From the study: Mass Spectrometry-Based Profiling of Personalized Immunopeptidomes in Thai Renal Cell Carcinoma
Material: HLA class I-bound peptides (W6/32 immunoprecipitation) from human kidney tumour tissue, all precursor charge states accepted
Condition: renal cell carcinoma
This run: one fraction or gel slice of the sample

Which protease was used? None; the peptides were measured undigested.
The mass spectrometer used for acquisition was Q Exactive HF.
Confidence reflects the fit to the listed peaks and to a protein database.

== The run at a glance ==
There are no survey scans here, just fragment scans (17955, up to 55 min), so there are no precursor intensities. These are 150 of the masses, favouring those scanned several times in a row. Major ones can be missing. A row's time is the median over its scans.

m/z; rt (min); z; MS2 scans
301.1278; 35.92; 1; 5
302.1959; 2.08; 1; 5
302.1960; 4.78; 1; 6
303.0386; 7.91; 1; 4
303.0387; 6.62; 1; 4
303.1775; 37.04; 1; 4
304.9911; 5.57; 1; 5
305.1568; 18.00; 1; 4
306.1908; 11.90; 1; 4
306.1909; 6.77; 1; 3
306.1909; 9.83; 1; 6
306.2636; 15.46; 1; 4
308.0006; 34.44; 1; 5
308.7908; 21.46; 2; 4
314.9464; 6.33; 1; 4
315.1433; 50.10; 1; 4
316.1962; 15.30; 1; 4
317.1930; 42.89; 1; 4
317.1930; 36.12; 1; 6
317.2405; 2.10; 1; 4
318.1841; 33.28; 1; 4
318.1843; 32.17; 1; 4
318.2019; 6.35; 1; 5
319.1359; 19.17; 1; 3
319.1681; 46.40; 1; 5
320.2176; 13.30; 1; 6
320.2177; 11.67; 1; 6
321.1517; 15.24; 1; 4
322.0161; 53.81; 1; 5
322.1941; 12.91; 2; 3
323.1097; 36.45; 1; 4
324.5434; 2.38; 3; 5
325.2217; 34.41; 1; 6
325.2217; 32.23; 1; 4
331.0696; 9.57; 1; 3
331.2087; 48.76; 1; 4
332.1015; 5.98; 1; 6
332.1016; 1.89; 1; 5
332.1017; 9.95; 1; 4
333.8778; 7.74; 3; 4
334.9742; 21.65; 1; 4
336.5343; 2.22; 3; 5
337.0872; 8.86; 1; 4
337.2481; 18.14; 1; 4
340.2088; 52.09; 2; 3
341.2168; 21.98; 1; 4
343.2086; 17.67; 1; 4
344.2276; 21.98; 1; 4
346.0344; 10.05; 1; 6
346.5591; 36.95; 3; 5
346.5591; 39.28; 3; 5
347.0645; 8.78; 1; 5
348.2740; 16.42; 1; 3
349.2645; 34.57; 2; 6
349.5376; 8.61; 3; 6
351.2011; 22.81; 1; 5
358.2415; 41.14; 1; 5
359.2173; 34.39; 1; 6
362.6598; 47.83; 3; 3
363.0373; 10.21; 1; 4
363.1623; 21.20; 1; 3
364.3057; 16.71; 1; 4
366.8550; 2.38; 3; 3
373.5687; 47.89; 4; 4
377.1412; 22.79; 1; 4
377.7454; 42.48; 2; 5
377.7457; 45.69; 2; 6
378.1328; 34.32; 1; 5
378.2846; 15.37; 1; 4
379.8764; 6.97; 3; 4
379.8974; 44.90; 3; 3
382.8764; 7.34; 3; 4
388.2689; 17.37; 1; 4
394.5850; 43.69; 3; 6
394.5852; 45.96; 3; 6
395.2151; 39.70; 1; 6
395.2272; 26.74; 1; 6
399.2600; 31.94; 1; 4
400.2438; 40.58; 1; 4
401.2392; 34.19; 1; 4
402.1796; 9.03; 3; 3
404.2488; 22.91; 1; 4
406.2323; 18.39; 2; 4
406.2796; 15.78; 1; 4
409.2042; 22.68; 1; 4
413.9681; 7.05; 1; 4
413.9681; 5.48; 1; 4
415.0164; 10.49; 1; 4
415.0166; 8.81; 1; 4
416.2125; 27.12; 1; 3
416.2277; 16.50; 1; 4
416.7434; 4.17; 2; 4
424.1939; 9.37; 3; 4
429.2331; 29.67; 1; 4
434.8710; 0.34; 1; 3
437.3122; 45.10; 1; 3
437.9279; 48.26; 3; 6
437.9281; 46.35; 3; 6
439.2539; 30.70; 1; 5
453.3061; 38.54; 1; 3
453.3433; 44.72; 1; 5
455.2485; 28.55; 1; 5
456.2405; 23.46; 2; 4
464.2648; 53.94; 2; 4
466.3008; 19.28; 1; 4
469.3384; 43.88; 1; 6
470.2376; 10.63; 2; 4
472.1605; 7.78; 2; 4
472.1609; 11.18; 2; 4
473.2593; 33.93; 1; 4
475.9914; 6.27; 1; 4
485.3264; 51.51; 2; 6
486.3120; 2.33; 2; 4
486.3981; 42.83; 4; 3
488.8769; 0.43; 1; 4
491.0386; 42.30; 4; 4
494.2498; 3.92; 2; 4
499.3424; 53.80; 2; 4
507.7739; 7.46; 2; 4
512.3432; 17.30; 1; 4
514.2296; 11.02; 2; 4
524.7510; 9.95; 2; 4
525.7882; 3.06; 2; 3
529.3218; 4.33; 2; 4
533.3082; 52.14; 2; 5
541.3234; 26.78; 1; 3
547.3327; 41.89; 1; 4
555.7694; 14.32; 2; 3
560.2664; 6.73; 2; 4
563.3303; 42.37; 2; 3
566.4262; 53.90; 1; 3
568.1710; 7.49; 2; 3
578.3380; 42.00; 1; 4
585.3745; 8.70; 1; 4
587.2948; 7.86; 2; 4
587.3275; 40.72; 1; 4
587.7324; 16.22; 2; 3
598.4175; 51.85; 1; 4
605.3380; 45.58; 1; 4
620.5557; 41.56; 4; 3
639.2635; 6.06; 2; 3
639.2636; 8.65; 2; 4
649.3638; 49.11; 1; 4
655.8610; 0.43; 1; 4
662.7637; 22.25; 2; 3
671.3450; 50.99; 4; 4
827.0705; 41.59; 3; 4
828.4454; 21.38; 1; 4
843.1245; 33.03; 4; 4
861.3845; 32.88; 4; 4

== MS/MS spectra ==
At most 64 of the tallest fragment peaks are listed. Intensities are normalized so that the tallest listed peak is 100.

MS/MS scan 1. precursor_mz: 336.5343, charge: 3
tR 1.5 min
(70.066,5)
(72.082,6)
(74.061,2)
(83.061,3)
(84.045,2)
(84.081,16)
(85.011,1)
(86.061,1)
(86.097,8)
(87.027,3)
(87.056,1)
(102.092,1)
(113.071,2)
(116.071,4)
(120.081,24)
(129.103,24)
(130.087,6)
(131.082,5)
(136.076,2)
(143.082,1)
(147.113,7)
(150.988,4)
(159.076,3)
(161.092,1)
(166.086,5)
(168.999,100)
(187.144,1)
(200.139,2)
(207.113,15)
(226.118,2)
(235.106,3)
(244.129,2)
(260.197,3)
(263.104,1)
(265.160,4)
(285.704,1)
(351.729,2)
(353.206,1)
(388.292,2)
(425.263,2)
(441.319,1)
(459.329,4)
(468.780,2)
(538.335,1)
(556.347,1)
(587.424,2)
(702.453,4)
Matches:
  ASFDKAKLK (99%)
Source protein: Thymosin beta-10 (TMSB10, P63313)
Explained peaks: 147.113 (y1), 74.061 (y1 2+), 260.197 (y2), 388.292 (y3), 459.329 (y4), 587.424 (y5), 702.453 (y6), 351.729 (y6 2+), 425.263 (y7 2+), 468.780 (y8 2+), 159.076 (b2), 129.103 (y1-H2O), 130.087 (y1-NH3), 441.319 (y4-H2O), 285.704 (y5-NH3 2+), 131.082 (a2), 84.081 (immonium K-NH3), 86.097 (immonium L/I), 120.081 (immonium F)

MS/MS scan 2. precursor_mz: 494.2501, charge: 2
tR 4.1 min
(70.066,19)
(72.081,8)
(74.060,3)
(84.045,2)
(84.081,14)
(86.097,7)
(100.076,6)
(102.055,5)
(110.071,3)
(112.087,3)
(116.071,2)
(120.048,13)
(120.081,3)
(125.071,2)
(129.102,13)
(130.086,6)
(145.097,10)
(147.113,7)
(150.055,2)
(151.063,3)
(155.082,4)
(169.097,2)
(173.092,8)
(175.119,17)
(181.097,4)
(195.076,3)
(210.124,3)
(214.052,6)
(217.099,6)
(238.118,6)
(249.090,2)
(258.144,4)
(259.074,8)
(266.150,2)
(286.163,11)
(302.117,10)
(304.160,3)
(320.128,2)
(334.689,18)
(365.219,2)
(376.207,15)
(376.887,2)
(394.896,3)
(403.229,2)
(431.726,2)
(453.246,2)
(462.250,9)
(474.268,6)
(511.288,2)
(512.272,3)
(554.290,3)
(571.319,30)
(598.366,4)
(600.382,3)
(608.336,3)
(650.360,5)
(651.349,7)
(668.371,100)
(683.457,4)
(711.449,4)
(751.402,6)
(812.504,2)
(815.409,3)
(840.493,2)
Matches:
  ATM(+15.99)PPAVER (99%)
Source protein: Probable ATP-dependent RNA helicase DDX23 (DDX23, Q9BUQ8)
Explained peaks: 175.119 (y1), 304.160 (y2), 403.229 (y3), 474.268 (y4), 571.319 (y5), 286.163 (y5 2+), 668.371 (y6), 334.689 (y6 2+), 815.409 (y7), 173.092 (b2), 320.128 (b3), 554.290 (y5-NH3), 650.360 (y6-H2O), 651.349 (y6-NH3), 155.082 (b2-H2O), 302.117 (b3-H2O), 145.097 (a2), 462.250 (precursor-CH4SO 2+), 169.097 (int(PA)), 249.090 (int(TM(+15.99))), 266.150 (int(PPA)), 365.219 (int(PPAV)), 70.066 (immonium P), 72.081 (immonium V), 74.060 (immonium T), 84.045 (immonium E-H2O), 102.055 (immonium E), 112.087 (immonium R-NH3)

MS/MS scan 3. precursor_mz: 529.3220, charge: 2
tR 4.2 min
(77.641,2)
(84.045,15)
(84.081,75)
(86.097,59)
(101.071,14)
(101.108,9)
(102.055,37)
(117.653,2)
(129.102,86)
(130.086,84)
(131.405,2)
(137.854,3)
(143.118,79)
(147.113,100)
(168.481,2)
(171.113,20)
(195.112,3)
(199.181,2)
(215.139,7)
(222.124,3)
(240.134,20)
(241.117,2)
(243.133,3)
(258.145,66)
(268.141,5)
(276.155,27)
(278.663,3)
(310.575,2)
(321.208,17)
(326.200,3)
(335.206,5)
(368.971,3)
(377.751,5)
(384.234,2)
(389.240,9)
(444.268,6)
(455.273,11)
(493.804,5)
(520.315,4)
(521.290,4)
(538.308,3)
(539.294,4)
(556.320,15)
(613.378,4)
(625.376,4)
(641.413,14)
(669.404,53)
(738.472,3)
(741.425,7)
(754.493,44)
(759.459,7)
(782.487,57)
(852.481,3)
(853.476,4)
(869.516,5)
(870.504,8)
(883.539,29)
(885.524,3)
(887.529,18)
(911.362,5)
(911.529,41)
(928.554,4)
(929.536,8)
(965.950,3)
Matches:
  AVQRTLLEK (99%)
Source protein: CD99 antigen (CD99, P14209)
Explained peaks: 147.113 (y1), 276.155 (y2), 389.240 (y3), 887.529 (y7), 444.268 (y7 2+), 493.804 (y8 2+), 171.113 (b2), 455.273 (b4), 556.320 (b5), 278.663 (b5 2+), 669.404 (b6), 335.206 (b6 2+), 782.487 (b7), 911.529 (b8), 129.102 (y1-H2O), 130.086 (y1-NH3), 258.145 (y2-H2O), 869.516 (y7-H2O), 870.504 (y7-NH3), 538.308 (b5-H2O), 539.294 (b5-NH3), 326.200 (b6-H2O 2+), 143.118 (a2), 641.413 (a6), 754.493 (a7), 883.539 (a8), 520.315 (precursor-H2O 2+), 215.139 (int(TL)), 243.133 (int(LE)), 384.234 (int(VQR)), 84.045 (immonium E-H2O), 84.081 (immonium K-NH3), 86.097 (immonium L/I), 101.071 (immonium Q), 101.108 (immonium K), 102.055 (immonium E)

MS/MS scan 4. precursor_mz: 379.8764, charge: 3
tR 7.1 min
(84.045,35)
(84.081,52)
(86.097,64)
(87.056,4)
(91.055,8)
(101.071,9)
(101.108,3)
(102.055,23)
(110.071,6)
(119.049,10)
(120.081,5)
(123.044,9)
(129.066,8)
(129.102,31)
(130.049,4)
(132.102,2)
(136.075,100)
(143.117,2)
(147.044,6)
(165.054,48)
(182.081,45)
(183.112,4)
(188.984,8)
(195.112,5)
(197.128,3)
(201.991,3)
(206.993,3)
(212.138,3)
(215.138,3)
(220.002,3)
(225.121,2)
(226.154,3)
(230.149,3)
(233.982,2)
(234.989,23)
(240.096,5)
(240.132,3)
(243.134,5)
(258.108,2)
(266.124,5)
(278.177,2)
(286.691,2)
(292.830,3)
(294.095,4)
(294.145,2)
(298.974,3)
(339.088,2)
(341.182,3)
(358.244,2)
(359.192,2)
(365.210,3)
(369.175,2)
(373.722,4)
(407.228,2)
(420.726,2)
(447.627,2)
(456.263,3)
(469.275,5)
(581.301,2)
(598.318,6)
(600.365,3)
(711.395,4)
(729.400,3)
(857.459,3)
Matches:
  KTKEIEQVY (99%)
Source protein: Periphilin-1 (PPHLN1, Q8NEY8)
Explained peaks: 182.081 (y1), 230.149 (b2), 358.244 (b3), 600.365 (b5), 365.210 (b6 2+), 212.138 (b2-H2O), 469.275 (b4-H2O), 711.395 (b6-H2O), 420.726 (b7-NH3 2+), 101.108 (a1), 341.182 (int(TKE-H2O)), 359.192 (int(TKE)), 84.045 (immonium E-H2O), 84.081 (immonium K-NH3), 86.097 (immonium L/I), 101.071 (immonium Q), 102.055 (immonium E), 136.075 (immonium Y)

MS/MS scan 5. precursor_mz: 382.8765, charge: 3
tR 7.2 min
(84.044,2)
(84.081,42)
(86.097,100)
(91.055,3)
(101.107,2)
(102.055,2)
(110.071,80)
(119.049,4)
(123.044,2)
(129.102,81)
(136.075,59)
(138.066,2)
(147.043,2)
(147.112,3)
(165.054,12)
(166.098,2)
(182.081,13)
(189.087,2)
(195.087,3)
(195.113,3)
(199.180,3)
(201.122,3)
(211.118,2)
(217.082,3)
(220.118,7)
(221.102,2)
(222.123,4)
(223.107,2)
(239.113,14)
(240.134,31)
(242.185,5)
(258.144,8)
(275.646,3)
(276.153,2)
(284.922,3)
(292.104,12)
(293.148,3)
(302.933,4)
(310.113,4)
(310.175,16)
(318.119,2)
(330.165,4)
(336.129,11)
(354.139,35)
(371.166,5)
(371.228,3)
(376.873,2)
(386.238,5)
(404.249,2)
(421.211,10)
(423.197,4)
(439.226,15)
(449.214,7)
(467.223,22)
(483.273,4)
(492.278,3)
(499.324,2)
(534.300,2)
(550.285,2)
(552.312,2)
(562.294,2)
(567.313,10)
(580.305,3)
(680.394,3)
Matches:
  HTDILKEKY (99%)
Source protein: tRNA-uridine aminocarboxypropyltransferase 1 (DTWD1, Q8N5C7)
Explained peaks: 182.081 (y1), 310.175 (y2), 567.313 (y4), 680.394 (y5), 239.113 (b2), 354.139 (b3), 467.223 (b4), 580.305 (b5), 483.273 (b8 2+), 293.148 (y2-NH3), 421.211 (y3-H2O), 550.285 (y4-NH3), 275.646 (y4-NH3 2+), 221.102 (b2-H2O), 336.129 (b3-H2O), 449.214 (b4-H2O), 562.294 (b5-H2O), 211.118 (a2), 439.226 (a4), 552.312 (a5), 376.873 (precursor-H2O 3+), 189.087 (int(TD-CO)), 217.082 (int(TD)), 240.134 (int(KE-H2O)), 242.185 (int(LK)), 258.144 (int(KE)), 330.165 (int(TDI)), 371.228 (int(LKE)), 386.238 (int(KEK)), 499.324 (int(LKEK)), 84.044 (immonium E-H2O), 84.081 (immonium K-NH3), 86.097 (immonium L/I), 101.107 (immonium K), 102.055 (immonium E), 110.071 (immonium H), 136.075 (immonium Y)

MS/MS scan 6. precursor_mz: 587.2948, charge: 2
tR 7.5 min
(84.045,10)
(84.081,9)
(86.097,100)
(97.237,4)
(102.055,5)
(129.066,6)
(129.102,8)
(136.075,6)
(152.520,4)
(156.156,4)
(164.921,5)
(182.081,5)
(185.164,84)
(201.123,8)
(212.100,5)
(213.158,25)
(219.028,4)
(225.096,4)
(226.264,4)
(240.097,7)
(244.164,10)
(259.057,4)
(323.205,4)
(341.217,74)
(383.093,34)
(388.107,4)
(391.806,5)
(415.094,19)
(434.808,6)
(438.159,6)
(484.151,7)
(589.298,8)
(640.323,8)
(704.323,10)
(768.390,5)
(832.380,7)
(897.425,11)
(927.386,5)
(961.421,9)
Matches:
  IVEQDTM(+15.99)PPK (99%)
Source protein: ATP-dependent RNA helicase DDX3X (DDX3X, O00571) (or a close relative)
Explained peaks: 244.164 (y2), 341.217 (y3), 589.298 (y5), 704.323 (y6), 832.380 (y7), 961.421 (y8), 213.158 (b2), 129.102 (y1-H2O), 323.205 (y3-H2O), 640.323 (y6-CH4SO), 897.425 (y8-CH4SO), 185.164 (a2), 84.045 (immonium E-H2O), 84.081 (immonium K-NH3), 86.097 (immonium L/I), 102.055 (immonium E)

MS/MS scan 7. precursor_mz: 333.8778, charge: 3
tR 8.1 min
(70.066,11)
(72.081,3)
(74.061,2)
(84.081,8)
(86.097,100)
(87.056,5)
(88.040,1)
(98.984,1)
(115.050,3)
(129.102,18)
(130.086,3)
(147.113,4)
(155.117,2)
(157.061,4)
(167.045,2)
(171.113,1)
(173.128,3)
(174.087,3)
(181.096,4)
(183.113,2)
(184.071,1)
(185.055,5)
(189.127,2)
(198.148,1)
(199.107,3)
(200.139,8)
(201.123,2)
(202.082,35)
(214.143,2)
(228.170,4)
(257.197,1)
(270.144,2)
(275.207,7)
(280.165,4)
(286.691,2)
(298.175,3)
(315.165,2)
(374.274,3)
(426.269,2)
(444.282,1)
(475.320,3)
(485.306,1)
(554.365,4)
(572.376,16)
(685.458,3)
Matches:
  ISNLPTVKK (99%)
Source protein: Glutathione S-transferase A1 (GSTA1, P08263) (or a close relative)
Explained peaks: 147.113 (y1), 74.061 (y1 2+), 275.207 (y2), 374.274 (y3), 475.320 (y4), 572.376 (y5), 286.691 (y5 2+), 685.458 (y6), 201.123 (b2), 315.165 (b3), 129.102 (y1-H2O), 130.086 (y1-NH3), 257.197 (y2-H2O), 554.365 (y5-H2O), 183.113 (b2-H2O), 173.128 (a2), 171.113 (int(PT-CO)), 174.087 (int(SN-CO)), 181.096 (int(PT-H2O)), 184.071 (int(SN-H2O)), 199.107 (int(PT)), 202.082 (int(SN)), 228.170 (int(VK)), 280.165 (int(PTV-H2O)), 298.175 (int(PTV)), 426.269 (int(PTVK)), 70.066 (immonium P), 72.081 (immonium V), 84.081 (immonium K-NH3), 86.097 (immonium L/I), 87.056 (immonium N)

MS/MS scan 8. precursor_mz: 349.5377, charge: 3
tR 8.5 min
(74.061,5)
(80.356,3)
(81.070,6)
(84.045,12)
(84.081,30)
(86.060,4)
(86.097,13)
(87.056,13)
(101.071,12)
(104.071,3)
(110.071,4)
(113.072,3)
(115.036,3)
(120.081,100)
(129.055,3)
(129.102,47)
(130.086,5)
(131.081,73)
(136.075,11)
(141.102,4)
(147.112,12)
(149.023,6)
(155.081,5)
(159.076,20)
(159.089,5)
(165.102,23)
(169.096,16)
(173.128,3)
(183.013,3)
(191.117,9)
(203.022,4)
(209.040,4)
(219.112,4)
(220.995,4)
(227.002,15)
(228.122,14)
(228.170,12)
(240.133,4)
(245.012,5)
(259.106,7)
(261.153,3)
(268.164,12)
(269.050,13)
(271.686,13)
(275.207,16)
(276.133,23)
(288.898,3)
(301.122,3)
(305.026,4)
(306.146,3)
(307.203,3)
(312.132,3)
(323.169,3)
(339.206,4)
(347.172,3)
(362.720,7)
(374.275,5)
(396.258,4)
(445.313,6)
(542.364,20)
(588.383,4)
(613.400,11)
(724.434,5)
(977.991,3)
Matches:
  SAFQAPAVKK (99%)
Source protein: Translocating chain-associated membrane protein 1 (TRAM1, Q15629)
Explained peaks: 147.112 (y1), 74.061 (y1 2+), 275.207 (y2), 374.275 (y3), 445.313 (y4), 542.364 (y5), 271.686 (y5 2+), 613.400 (y6), 307.203 (y6 2+), 159.076 (b2), 306.146 (b3), 129.102 (y1-H2O), 130.086 (y1-NH3), 724.434 (y7-NH3), 362.720 (y7-NH3 2+), 131.081 (a2), 141.102 (int(AP-CO)), 169.096 (int(AP)), 191.117 (int(AF-CO)), 219.112 (int(AF)), 228.170 (int(VK)), 240.133 (int(APA)), 268.164 (int(PAV)), 276.133 (int(FQ)), 347.172 (int(AFQ)), 396.258 (int(PAVK)), 84.045 (immonium Q-NH3), 84.081 (immonium K-NH3), 101.071 (immonium Q), 120.081 (immonium F)

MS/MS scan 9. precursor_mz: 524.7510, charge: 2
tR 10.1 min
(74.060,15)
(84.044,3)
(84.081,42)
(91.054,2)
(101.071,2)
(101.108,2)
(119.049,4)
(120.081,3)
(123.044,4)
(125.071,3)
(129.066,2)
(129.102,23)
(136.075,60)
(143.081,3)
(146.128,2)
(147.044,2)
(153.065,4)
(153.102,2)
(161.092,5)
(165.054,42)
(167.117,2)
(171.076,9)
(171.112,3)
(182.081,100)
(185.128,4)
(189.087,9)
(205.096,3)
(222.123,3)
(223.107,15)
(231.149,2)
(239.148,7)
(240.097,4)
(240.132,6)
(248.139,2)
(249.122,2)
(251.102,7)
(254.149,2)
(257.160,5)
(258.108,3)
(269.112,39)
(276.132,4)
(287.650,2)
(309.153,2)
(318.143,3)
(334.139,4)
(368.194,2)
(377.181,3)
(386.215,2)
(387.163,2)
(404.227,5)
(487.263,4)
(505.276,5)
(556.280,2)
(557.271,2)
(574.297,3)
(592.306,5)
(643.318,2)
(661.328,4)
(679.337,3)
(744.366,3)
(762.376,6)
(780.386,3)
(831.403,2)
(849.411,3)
Matches:
  KQFTSSTSY (99%)
Source protein: Fibrinogen alpha chain (FGA, P02671)
Explained peaks: 182.081 (y1), 269.112 (y2), 257.160 (b2), 404.227 (b3), 505.276 (b4), 592.306 (b5), 679.337 (b6), 780.386 (b7), 251.102 (y2-H2O), 239.148 (b2-H2O), 240.132 (b2-NH3), 386.215 (b3-H2O), 487.263 (b4-H2O), 574.297 (b5-H2O), 287.650 (b5-H2O 2+), 661.328 (b6-H2O), 762.376 (b7-H2O), 849.411 (b8-H2O), 101.108 (a1), 161.092 (int(TS-CO)), 171.076 (int(TS-H2O)), 189.087 (int(TS)), 248.139 (int(QF-CO)), 249.122 (int(FT)), 276.132 (int(QF)), 377.181 (int(QFT)), 74.060 (immonium T), 84.044 (immonium Q-NH3), 84.081 (immonium K-NH3), 101.071 (immonium Q), 120.081 (immonium F), 136.075 (immonium Y)

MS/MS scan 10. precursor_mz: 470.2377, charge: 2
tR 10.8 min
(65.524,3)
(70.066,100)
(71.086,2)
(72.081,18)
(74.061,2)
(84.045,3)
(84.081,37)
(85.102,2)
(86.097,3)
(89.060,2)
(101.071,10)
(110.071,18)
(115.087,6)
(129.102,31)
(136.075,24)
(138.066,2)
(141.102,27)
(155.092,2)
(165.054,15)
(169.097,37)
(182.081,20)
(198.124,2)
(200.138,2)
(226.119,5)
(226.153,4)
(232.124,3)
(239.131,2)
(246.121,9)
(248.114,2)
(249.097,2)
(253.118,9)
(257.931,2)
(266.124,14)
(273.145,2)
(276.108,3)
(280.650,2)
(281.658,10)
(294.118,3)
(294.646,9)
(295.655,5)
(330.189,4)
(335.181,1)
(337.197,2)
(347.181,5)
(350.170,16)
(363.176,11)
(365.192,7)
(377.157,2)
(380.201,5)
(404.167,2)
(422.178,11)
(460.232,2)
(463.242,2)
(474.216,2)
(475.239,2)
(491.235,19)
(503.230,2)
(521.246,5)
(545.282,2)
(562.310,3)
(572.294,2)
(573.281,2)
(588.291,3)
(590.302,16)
Matches:
  PQHQVPAY (99%)
Source protein: Transcription factor JunD (JUND, P17535)
Explained peaks: 182.081 (y1), 253.118 (y2), 350.170 (y3), 226.119 (b2), 363.176 (b3), 491.235 (b4), 246.121 (b4 2+), 590.302 (b5), 295.655 (b5 2+), 572.294 (b5-H2O), 573.281 (b5-NH3), 198.124 (a2), 335.181 (a3), 463.242 (a4), 562.310 (a5), 141.102 (int(PA-CO)), 169.097 (int(PA)), 266.124 (int(QH)), 365.192 (int(HQV)), 70.066 (immonium P), 72.081 (immonium V), 84.045 (immonium Q-NH3), 101.071 (immonium Q), 110.071 (immonium H), 136.075 (immonium Y)

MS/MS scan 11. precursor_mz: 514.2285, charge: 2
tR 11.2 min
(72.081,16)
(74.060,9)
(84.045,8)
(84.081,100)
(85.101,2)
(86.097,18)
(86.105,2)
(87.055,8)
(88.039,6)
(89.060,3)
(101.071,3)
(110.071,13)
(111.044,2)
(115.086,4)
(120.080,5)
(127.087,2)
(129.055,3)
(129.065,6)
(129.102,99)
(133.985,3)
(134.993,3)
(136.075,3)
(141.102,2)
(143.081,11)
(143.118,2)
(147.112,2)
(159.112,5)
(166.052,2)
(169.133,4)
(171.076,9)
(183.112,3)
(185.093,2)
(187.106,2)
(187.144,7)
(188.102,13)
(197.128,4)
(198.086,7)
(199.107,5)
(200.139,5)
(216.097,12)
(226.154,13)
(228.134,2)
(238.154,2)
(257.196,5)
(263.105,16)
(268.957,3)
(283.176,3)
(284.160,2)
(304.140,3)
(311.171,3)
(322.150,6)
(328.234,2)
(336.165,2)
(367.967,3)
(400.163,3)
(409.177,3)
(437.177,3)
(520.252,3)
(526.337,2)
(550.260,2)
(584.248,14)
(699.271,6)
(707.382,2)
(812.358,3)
Matches:
  NTIDPSHPM(+15.99) (98%)
Source protein: Alanine--tRNA ligase, cytoplasmic (AARS1, P49588)
Explained peaks: 166.052 (y1), 263.105 (y2), 400.163 (y3), 584.248 (y5), 699.271 (y6), 812.358 (y7), 216.097 (b2), 199.107 (y2-CH4SO), 336.165 (y3-CH4SO), 520.252 (y5-CH4SO), 198.086 (b2-H2O), 311.171 (b3-H2O), 87.055 (a1), 188.102 (a2), 304.140 (int(PSH-H2O)), 322.150 (int(PSH)), 437.177 (int(DPSH)), 74.060 (immonium T), 86.097 (immonium L/I), 88.039 (immonium D), 110.071 (immonium H)

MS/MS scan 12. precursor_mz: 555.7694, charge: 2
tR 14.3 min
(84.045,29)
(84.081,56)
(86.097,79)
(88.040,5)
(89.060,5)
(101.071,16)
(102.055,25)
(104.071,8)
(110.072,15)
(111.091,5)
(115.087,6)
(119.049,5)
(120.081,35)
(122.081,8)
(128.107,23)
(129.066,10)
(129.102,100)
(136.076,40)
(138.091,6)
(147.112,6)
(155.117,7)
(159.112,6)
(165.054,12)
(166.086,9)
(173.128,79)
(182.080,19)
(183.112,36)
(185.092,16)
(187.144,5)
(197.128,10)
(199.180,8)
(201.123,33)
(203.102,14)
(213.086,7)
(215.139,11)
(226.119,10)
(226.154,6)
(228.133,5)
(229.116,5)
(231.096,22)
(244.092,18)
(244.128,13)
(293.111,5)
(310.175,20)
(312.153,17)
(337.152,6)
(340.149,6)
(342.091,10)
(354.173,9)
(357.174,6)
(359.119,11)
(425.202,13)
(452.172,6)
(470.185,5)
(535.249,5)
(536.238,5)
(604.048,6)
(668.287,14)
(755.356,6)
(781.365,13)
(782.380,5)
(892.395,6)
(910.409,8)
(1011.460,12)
Matches:
  VTEIDQDKY (99%)
Source protein: Filamin-A (FLNA, P21333)
Explained peaks: 182.080 (y1), 310.175 (y2), 425.202 (y3), 668.287 (y5), 781.365 (y6), 910.409 (y7), 1011.460 (y8), 201.123 (b2), 535.249 (y4-H2O), 536.238 (y4-NH3), 892.395 (y7-H2O), 183.112 (b2-H2O), 312.153 (b3-H2O), 173.128 (a2), 357.174 (int(IDQ)), 359.119 (int(DQD)), 84.045 (immonium E-H2O), 84.081 (immonium K-NH3), 86.097 (immonium L/I), 88.040 (immonium D), 101.071 (immonium Q), 102.055 (immonium E), 136.076 (immonium Y)

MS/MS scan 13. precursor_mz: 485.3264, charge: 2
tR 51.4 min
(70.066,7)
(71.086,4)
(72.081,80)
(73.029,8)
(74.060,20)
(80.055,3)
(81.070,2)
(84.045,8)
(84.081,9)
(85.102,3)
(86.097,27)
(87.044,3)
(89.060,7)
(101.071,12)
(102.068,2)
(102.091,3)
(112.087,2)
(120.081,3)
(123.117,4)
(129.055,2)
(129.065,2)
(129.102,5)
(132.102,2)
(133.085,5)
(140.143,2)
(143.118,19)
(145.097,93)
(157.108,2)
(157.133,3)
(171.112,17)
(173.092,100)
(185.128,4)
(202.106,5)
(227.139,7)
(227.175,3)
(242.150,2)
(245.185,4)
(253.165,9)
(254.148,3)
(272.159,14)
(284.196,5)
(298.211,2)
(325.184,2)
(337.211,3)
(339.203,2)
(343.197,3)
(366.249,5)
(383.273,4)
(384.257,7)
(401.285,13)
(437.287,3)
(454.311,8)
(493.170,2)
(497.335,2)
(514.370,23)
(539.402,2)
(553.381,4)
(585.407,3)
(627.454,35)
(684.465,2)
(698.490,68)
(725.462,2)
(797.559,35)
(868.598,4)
Matches:
  TAVALLRLL (99%)
Source protein: Malectin (MLEC, Q14165)
Explained peaks: 132.102 (y1), 245.185 (y2), 401.285 (y3), 514.370 (y4), 627.454 (y5), 698.490 (y6), 797.559 (y7), 868.598 (y8), 173.092 (b2), 272.159 (b3), 343.197 (b4), 725.462 (b7), 227.175 (y2-H2O), 383.273 (y3-H2O), 384.257 (y3-NH3), 254.148 (b3-H2O), 325.184 (b4-H2O), 74.060 (a1), 145.097 (a2), 143.118 (int(AV-CO)), 157.133 (int(AL-CO)), 171.112 (int(AV)), 185.128 (int(AL)), 242.150 (int(AVA)), 284.196 (int(VAL)), 298.211 (int(ALL)), 454.311 (int(ALLR)), 72.081 (immonium V), 86.097 (immonium L/I), 112.087 (immonium R-NH3)

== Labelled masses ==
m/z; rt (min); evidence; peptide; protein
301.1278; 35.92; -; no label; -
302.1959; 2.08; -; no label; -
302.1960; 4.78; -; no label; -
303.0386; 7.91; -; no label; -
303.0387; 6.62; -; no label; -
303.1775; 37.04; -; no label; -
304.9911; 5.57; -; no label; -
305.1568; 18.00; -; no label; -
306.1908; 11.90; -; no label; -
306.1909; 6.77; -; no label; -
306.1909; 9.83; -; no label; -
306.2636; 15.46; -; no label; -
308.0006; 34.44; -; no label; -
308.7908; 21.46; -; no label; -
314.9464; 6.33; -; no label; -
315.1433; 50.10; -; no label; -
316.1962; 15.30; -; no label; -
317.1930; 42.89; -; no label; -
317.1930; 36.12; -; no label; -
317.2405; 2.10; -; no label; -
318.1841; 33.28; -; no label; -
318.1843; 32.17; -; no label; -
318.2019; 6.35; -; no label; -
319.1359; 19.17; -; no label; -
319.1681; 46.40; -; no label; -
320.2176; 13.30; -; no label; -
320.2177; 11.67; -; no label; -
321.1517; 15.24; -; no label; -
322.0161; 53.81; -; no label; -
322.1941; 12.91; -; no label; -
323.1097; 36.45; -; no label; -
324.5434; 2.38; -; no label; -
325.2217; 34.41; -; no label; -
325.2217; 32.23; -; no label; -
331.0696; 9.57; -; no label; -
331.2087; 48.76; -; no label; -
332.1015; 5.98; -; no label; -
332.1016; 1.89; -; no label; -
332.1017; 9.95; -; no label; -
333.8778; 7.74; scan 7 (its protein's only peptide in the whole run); ISNLPTVKK; GSTA1 (or a close relative) (rests on one peptide)
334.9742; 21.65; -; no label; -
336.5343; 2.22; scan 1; ASFDKAKLK; TMSB10
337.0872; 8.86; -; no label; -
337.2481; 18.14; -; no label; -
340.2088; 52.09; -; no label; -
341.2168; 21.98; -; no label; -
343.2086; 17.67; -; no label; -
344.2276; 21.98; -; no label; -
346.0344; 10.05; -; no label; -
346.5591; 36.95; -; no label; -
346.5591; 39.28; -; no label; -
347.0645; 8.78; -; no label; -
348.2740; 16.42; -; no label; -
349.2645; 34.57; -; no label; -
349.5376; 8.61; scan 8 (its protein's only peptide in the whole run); SAFQAPAVKK; TRAM1 (rests on one peptide)
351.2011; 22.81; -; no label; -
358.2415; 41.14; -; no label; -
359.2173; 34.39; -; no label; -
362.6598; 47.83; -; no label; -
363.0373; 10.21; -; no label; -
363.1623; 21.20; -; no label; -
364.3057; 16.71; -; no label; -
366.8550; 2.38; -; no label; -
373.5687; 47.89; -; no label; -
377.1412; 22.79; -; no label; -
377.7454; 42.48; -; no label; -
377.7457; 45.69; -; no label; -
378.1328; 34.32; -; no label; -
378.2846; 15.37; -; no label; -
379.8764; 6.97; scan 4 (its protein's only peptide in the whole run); KTKEIEQVY; PPHLN1 (rests on one peptide)
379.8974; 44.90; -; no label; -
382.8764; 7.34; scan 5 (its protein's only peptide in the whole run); HTDILKEKY; DTWD1 (rests on one peptide)
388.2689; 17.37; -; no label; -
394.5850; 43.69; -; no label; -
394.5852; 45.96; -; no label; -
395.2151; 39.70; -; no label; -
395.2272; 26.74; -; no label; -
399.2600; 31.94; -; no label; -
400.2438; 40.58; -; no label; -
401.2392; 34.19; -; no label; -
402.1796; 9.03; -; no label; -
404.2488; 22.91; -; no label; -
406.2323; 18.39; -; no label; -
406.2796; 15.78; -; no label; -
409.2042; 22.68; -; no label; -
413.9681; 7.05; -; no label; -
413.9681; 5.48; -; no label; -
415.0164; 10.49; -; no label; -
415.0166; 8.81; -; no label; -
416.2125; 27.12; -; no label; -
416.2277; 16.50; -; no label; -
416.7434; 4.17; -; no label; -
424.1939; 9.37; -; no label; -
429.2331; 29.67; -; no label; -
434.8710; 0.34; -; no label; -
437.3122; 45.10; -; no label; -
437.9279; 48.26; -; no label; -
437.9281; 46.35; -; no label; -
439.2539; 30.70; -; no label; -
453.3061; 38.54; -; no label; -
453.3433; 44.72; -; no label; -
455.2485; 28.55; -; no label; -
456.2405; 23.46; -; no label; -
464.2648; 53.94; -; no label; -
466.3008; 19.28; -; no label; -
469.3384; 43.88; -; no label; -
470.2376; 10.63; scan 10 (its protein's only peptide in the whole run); PQHQVPAY; JUND (rests on one peptide)
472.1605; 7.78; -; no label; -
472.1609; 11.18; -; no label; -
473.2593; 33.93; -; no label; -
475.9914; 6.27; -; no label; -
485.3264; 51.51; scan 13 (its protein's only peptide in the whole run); TAVALLRLL; MLEC (rests on one peptide)
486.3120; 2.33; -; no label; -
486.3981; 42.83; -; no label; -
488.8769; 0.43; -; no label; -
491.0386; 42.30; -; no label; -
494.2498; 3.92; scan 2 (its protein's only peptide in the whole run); ATM(+15.99)PPAVER; DDX23 (rests on one peptide)
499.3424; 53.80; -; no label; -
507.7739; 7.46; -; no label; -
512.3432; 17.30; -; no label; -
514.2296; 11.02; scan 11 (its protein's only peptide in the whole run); NTIDPSHPM(+15.99); AARS1 (rests on one peptide)
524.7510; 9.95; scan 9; KQFTSSTSY; FGA
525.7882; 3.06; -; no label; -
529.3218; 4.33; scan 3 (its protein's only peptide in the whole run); AVQRTLLEK; CD99 (rests on one peptide)
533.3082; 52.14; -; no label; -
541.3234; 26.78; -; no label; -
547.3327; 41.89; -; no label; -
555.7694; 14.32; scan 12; VTEIDQDKY; FLNA
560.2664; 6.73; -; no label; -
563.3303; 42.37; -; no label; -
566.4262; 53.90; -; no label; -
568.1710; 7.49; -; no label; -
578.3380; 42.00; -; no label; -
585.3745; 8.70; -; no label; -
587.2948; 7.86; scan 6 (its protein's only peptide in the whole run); IVEQDTM(+15.99)PPK; DDX3X (or a close relative) (rests on one peptide)
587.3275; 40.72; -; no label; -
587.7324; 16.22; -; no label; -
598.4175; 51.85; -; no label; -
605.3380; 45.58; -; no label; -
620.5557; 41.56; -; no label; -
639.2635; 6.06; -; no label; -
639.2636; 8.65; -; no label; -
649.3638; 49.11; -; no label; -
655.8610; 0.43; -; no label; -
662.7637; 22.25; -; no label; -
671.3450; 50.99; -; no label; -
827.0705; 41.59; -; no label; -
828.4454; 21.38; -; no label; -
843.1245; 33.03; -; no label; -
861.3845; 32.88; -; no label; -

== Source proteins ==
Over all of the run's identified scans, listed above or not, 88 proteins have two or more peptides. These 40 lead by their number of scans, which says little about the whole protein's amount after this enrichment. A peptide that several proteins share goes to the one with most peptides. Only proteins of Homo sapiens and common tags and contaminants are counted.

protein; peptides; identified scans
Filamin-A (FLNA, P21333); 6; 12
Thymosin beta-10 (TMSB10, P63313); 2; 9
Vimentin (VIM, P08670); 5; 7
Pre-mRNA-processing-splicing factor 8 (PRPF8, Q6P2Q9); 3; 6
Clathrin heavy chain 1 (CLTC, Q00610); 3; 6
Elongation factor 1-alpha 1 (EEF1A1, P68104) (or a close relative); 2; 6
Histone H1.4 (H1-4, P10412) (or a close relative); 2; 6
Stathmin-3 (STMN3, Q9NZ72); 3; 5
DNA-dependent protein kinase catalytic subunit (PRKDC, P78527); 3; 5
Microtubule-associated protein 4 (MAP4, P27816); 3; 5
Calponin-3 (CNN3, Q15417); 3; 5
Cold shock domain-containing protein E1 (CSDE1, O75534); 2; 5
Heterogeneous nuclear ribonucleoprotein U (HNRNPU, Q00839); 2; 5
Polyamine-transporting ATPase 13A3 (ATP13A3, Q9H7F0); 2; 5
Neuroblast differentiation-associated protein AHNAK (AHNAK, Q09666); 4; 4
Hemoglobin subunit alpha (HBA1, P69905); 3; 4
3'-5' exoribonuclease HELZ2 (HELZ2, Q9BYK8); 3; 4
RNA-binding motif protein, X chromosome (RBMX, P38159) (or a close relative); 3; 4
Band 4.1-like protein 2 (EPB41L2, O43491); 2; 4
Perilipin-2 (PLIN2, Q99541); 2; 4
Fibrinogen alpha chain (FGA, P02671); 2; 4
Protein transport protein Sec31A (SEC31A, O94979); 3; 3
COUP transcription factor 2 (NR2F2, P24468); 3; 3
Coagulation factor VIII (F8, P00451); 3; 3
Signal transducer and activator of transcription 1-alpha/beta (STAT1, P42224); 3; 3
Lipid scramblase CLPTM1L (CLPTM1L, Q96KA5); 2; 3
Retinoblastoma-associated protein (RB1, P06400); 2; 3
Tubulin beta-4B chain (TUBB4B, P68371) (or a close relative); 2; 3
Heterogeneous nuclear ribonucleoprotein H (HNRNPH1, P31943) (or a close relative); 2; 3
Long-chain-fatty-acid--CoA ligase 4 (ACSL4, O60488); 2; 3
MICOS complex subunit MIC60 (IMMT, Q16891); 2; 3
Spectrin beta chain, non-erythrocytic 1 (SPTBN1, Q01082) (or a close relative); 2; 3
Chloride intracellular channel protein 1 (CLIC1, O00299); 2; 3
Alpha-crystallin B chain (CRYAB, P02511); 2; 3
Germ cell-less protein-like 1 (GMCL1, Q96IK5); 2; 3
Transformation/transcription domain-associated protein (TRRAP, Q9Y4A5); 2; 3
Cullin-3 (CUL3, Q13618); 2; 3
HLA class II histocompatibility antigen, DRB1 beta chain (HLA-DRB1, P01911); 2; 3
Low affinity immunoglobulin gamma Fc region receptor III-A (FCGR3A, P08637); 2; 3
E3 ubiquitin-protein ligase RNF19A (RNF19A, Q9NV58); 2; 3